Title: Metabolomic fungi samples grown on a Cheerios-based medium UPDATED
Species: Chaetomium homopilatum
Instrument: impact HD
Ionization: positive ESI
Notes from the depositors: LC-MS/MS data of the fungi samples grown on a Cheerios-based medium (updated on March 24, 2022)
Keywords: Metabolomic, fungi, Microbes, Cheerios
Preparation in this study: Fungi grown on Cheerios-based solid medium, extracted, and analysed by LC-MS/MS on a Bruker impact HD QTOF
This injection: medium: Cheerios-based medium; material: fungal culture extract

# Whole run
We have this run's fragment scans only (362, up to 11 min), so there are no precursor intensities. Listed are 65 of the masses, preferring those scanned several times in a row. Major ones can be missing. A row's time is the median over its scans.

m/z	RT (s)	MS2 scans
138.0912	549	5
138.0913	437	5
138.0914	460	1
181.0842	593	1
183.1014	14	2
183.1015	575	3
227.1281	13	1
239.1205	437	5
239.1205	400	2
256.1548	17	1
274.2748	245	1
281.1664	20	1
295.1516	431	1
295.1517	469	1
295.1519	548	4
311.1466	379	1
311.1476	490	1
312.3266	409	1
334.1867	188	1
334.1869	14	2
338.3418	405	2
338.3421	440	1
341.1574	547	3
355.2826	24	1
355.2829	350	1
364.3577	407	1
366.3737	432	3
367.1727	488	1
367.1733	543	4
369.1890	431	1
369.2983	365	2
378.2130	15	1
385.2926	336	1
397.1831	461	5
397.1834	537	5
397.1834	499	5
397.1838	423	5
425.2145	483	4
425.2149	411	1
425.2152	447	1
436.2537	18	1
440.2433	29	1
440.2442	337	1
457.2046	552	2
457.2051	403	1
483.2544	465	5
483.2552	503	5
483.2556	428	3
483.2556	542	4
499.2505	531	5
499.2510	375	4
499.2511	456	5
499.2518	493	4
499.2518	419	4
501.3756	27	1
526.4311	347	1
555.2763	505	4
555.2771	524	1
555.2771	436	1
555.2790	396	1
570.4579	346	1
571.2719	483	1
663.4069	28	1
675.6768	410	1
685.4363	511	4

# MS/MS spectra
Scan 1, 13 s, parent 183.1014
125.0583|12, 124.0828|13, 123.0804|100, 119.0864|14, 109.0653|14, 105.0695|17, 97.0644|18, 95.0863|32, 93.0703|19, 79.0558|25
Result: Likely formula C10H14O3 ([M+H]+, ion C10H15O3+).
Structure candidates for C10H14O3 [M+H]+, most likely first: methyl 2,6-dimethyl-4-oxocyclohex-2-ene-1-carboxylate, COC(=O)C1C(C)=CC(=O)CC1C: 16% | (1,4-dimethyl-2-oxocyclohex-3-en-1-yl) acetate, CC(=O)OC1(C)CCC(C)=CC1=O: 3% | other: 81%
Peaks: 93.0703: C7H9+ loss of C3H6O3 | 95.0863: C7H11+ loss of C3H4O3 | 97.0644: C6H9O+ loss of C4H6O2 | 105.0695: C8H9+ loss of C2H6O3 | 109.0653: C7H9O+ loss of C3H6O2 | 119.0864: C9H11+ loss of CH2O2 + H2O | 125.0583: C7H9O2+ loss of C3H6O

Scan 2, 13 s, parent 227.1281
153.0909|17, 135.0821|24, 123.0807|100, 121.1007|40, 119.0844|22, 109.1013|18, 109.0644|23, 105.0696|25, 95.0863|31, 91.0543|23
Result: Likely formula C12H18O4 ([M+H]+, ion C12H19O4+).
Peaks: 91.0543: C7H7+ | 95.0863: C7H11+ | 105.0696: C8H9+ | 109.0644: C7H9O+ | 109.1013: C8H13+ | 119.0844: C9H11+ | 121.1007: C9H13+ | 153.0909: C9H13O2+ loss of C3H6O2

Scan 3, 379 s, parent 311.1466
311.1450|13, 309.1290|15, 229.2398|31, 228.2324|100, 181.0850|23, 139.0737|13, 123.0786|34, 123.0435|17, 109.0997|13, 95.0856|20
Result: Likely formula C14H24O6 ([M+Na]+, ion C14H24NaO6+). This scan alone may not settle the call.
Peaks: 95.0856: C7H11+ | 139.0737: C6H12NaO2+ | 311.1450: C14H24NaO6+ precursor

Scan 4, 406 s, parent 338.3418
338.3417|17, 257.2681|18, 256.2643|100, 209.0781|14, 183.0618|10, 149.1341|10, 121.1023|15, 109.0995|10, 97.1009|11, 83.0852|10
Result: Probably FA 22:1 amide, C22H43NO, as [M+H]+. This scan alone may not settle the call.
Peaks: 83.0852: C6H11+ | 97.1009: C7H13+ | 256.2643: C16H34NO+ loss of C6H10 | 338.3417: C22H44NO+ precursor

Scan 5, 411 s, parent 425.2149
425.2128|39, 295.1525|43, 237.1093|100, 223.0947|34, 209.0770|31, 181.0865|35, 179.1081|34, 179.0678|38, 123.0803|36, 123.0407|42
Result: Likely formula C20H34O8 ([M+Na]+, ion C20H34NaO8+).

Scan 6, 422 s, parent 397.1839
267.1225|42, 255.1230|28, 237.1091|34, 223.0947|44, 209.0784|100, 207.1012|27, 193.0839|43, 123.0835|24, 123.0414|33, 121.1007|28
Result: Likely formula C18H30O8 ([M+Na]+, ion C18H30NaO8+). This scan alone may not settle the call.
Peaks: 121.1007: C9H13+ | 207.1012: C12H15O3+ | 267.1225: C14H19O5+

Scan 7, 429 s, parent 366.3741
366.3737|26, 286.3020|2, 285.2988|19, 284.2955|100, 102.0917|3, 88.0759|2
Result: [M+H]+ of C24H47NO; probably N-cyclohexyloctadecanamide, CCCCCCCCCCCCCCCCCC(=O)NC1CCCCC1 or a near isomer. Class: Fatty Acyls.
Peaks: 284.2955: C18H38NO+ loss of C6H10 | 366.3737: C24H48NO+ precursor

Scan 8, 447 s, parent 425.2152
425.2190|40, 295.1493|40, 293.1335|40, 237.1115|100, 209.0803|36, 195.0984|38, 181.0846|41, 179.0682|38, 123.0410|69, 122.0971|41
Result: Likely formula C20H34O8 ([M+Na]+, ion C20H34NaO8+).
Peaks: 293.1335: C14H22NaO5+ | 295.1493: C14H24NaO5+

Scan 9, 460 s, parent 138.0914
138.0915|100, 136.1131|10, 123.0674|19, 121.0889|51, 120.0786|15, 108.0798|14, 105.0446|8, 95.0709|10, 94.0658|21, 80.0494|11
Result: Likely formula C8H11NO ([M+H]+, ion C8H12NO+).
Peaks: 80.0494: C5H6N+ loss of C3H6O | 94.0658: C6H8N+ loss of C2H4O | 108.0798: C7H10N+ loss of CH2O | 121.0889: C8H11N+• | 138.0915: C8H12NO+ precursor

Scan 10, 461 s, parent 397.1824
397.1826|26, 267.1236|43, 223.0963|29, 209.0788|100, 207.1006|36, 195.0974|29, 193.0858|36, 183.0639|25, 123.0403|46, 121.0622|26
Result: Likely formula C18H30O8 ([M+Na]+, ion C18H30NaO8+).
Peaks: 207.1006: C12H15O3+ | 223.0963: C12H15O4+ | 267.1236: C14H19O5+ | 397.1826: C18H30NaO8+ precursor

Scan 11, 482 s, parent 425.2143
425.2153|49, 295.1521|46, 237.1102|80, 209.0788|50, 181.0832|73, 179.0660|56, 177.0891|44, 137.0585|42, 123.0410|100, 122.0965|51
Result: Likely formula C20H34O8 ([M+Na]+, ion C20H34NaO8+).
Peaks: 177.0891: C9H14NaO2+ | 425.2153: C20H34NaO8+ precursor

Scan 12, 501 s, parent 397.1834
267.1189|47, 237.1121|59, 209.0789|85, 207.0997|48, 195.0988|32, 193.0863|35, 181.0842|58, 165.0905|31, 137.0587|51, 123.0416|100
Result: Likely formula C18H30O8 ([M+Na]+, ion C18H30NaO8+). This scan alone may not settle the call.
Peaks: 165.0905: C10H13O2+ | 267.1189: C12H20NaO5+

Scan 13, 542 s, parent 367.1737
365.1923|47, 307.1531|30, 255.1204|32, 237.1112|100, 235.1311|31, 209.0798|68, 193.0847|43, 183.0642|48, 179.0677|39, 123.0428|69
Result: Likely formula C17H28O7 ([M+Na]+, ion C17H28NaO7+). This scan alone may not settle the call.
Peaks: 235.1311: C12H20NaO3+

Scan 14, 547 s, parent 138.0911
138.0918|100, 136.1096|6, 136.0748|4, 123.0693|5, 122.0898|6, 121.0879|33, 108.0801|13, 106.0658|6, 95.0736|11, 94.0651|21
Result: Likely formula C8H11NO ([M+H]+, ion C8H12NO+).
Peaks: 94.0651: C6H8N+ loss of C2H4O | 106.0658: C7H8N+ loss of CH4O | 108.0801: C7H10N+ loss of CH2O | 121.0879: C8H11N+• | 138.0918: C8H12NO+ precursor

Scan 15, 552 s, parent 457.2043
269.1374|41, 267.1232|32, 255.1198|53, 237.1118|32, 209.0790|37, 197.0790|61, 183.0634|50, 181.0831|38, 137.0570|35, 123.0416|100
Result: Likely formula C20H34O10 ([M+Na]+, ion C20H34NaO10+). This scan alone may not settle the call.
Peaks: 267.1232: C14H19O5+

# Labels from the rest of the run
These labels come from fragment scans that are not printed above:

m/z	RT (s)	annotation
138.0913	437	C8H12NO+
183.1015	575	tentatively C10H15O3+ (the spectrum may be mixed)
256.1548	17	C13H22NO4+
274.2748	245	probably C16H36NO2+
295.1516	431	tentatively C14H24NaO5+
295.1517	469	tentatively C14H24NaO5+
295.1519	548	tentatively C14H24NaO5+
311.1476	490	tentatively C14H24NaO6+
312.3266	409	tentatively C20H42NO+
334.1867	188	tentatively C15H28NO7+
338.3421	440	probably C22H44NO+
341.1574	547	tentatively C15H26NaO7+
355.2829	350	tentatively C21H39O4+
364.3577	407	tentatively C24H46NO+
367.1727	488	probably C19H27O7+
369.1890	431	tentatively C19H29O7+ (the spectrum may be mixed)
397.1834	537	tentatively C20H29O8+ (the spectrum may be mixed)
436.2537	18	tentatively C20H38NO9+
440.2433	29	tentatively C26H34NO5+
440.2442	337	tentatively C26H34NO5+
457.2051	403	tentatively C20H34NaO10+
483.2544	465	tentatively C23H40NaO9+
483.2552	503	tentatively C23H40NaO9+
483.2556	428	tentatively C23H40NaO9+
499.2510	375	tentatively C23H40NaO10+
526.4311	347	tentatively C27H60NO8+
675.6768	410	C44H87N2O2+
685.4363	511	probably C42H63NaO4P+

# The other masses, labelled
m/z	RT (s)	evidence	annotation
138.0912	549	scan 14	probably C8H11NO [M+H]+
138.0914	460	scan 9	probably C8H11NO [M+H]+
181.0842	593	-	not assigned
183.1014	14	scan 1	probably C10H14O3 [M+H]+
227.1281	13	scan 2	probably C12H18O4 [M+H]+
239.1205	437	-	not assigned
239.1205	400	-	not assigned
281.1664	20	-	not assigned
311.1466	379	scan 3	probably C14H24O6 [M+Na]+
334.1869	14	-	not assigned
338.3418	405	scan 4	likely FA 22:1 amide, C22H43NO [M+H]+, usually a lab contaminant
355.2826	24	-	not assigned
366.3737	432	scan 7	likely N-cyclohexyloctadecanamide or an isomer, C24H47NO [M+H]+, usually a lab contaminant
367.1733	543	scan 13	probably C17H28O7 [M+Na]+
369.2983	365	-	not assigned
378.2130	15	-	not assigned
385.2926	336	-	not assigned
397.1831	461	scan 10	probably C18H30O8 [M+Na]+
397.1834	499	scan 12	probably C18H30O8 [M+Na]+
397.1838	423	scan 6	probably C18H30O8 [M+Na]+
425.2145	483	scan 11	probably C20H34O8 [M+Na]+
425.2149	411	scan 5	probably C20H34O8 [M+Na]+
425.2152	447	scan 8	probably C20H34O8 [M+Na]+
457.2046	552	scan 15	probably C20H34O10 [M+Na]+
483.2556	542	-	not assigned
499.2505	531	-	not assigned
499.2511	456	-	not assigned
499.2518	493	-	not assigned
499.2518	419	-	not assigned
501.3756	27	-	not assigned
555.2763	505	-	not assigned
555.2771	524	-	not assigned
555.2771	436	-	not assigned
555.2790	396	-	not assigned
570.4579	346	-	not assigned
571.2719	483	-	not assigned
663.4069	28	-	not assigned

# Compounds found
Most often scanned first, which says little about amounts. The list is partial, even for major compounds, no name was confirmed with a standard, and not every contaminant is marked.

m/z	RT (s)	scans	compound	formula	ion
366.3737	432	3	likely N-cyclohexyloctadecanamide or an isomer, usually a lab contaminant	C24H47NO	[M+H]+
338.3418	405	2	likely FA 22:1 amide, usually a lab contaminant	C22H43NO	[M+H]+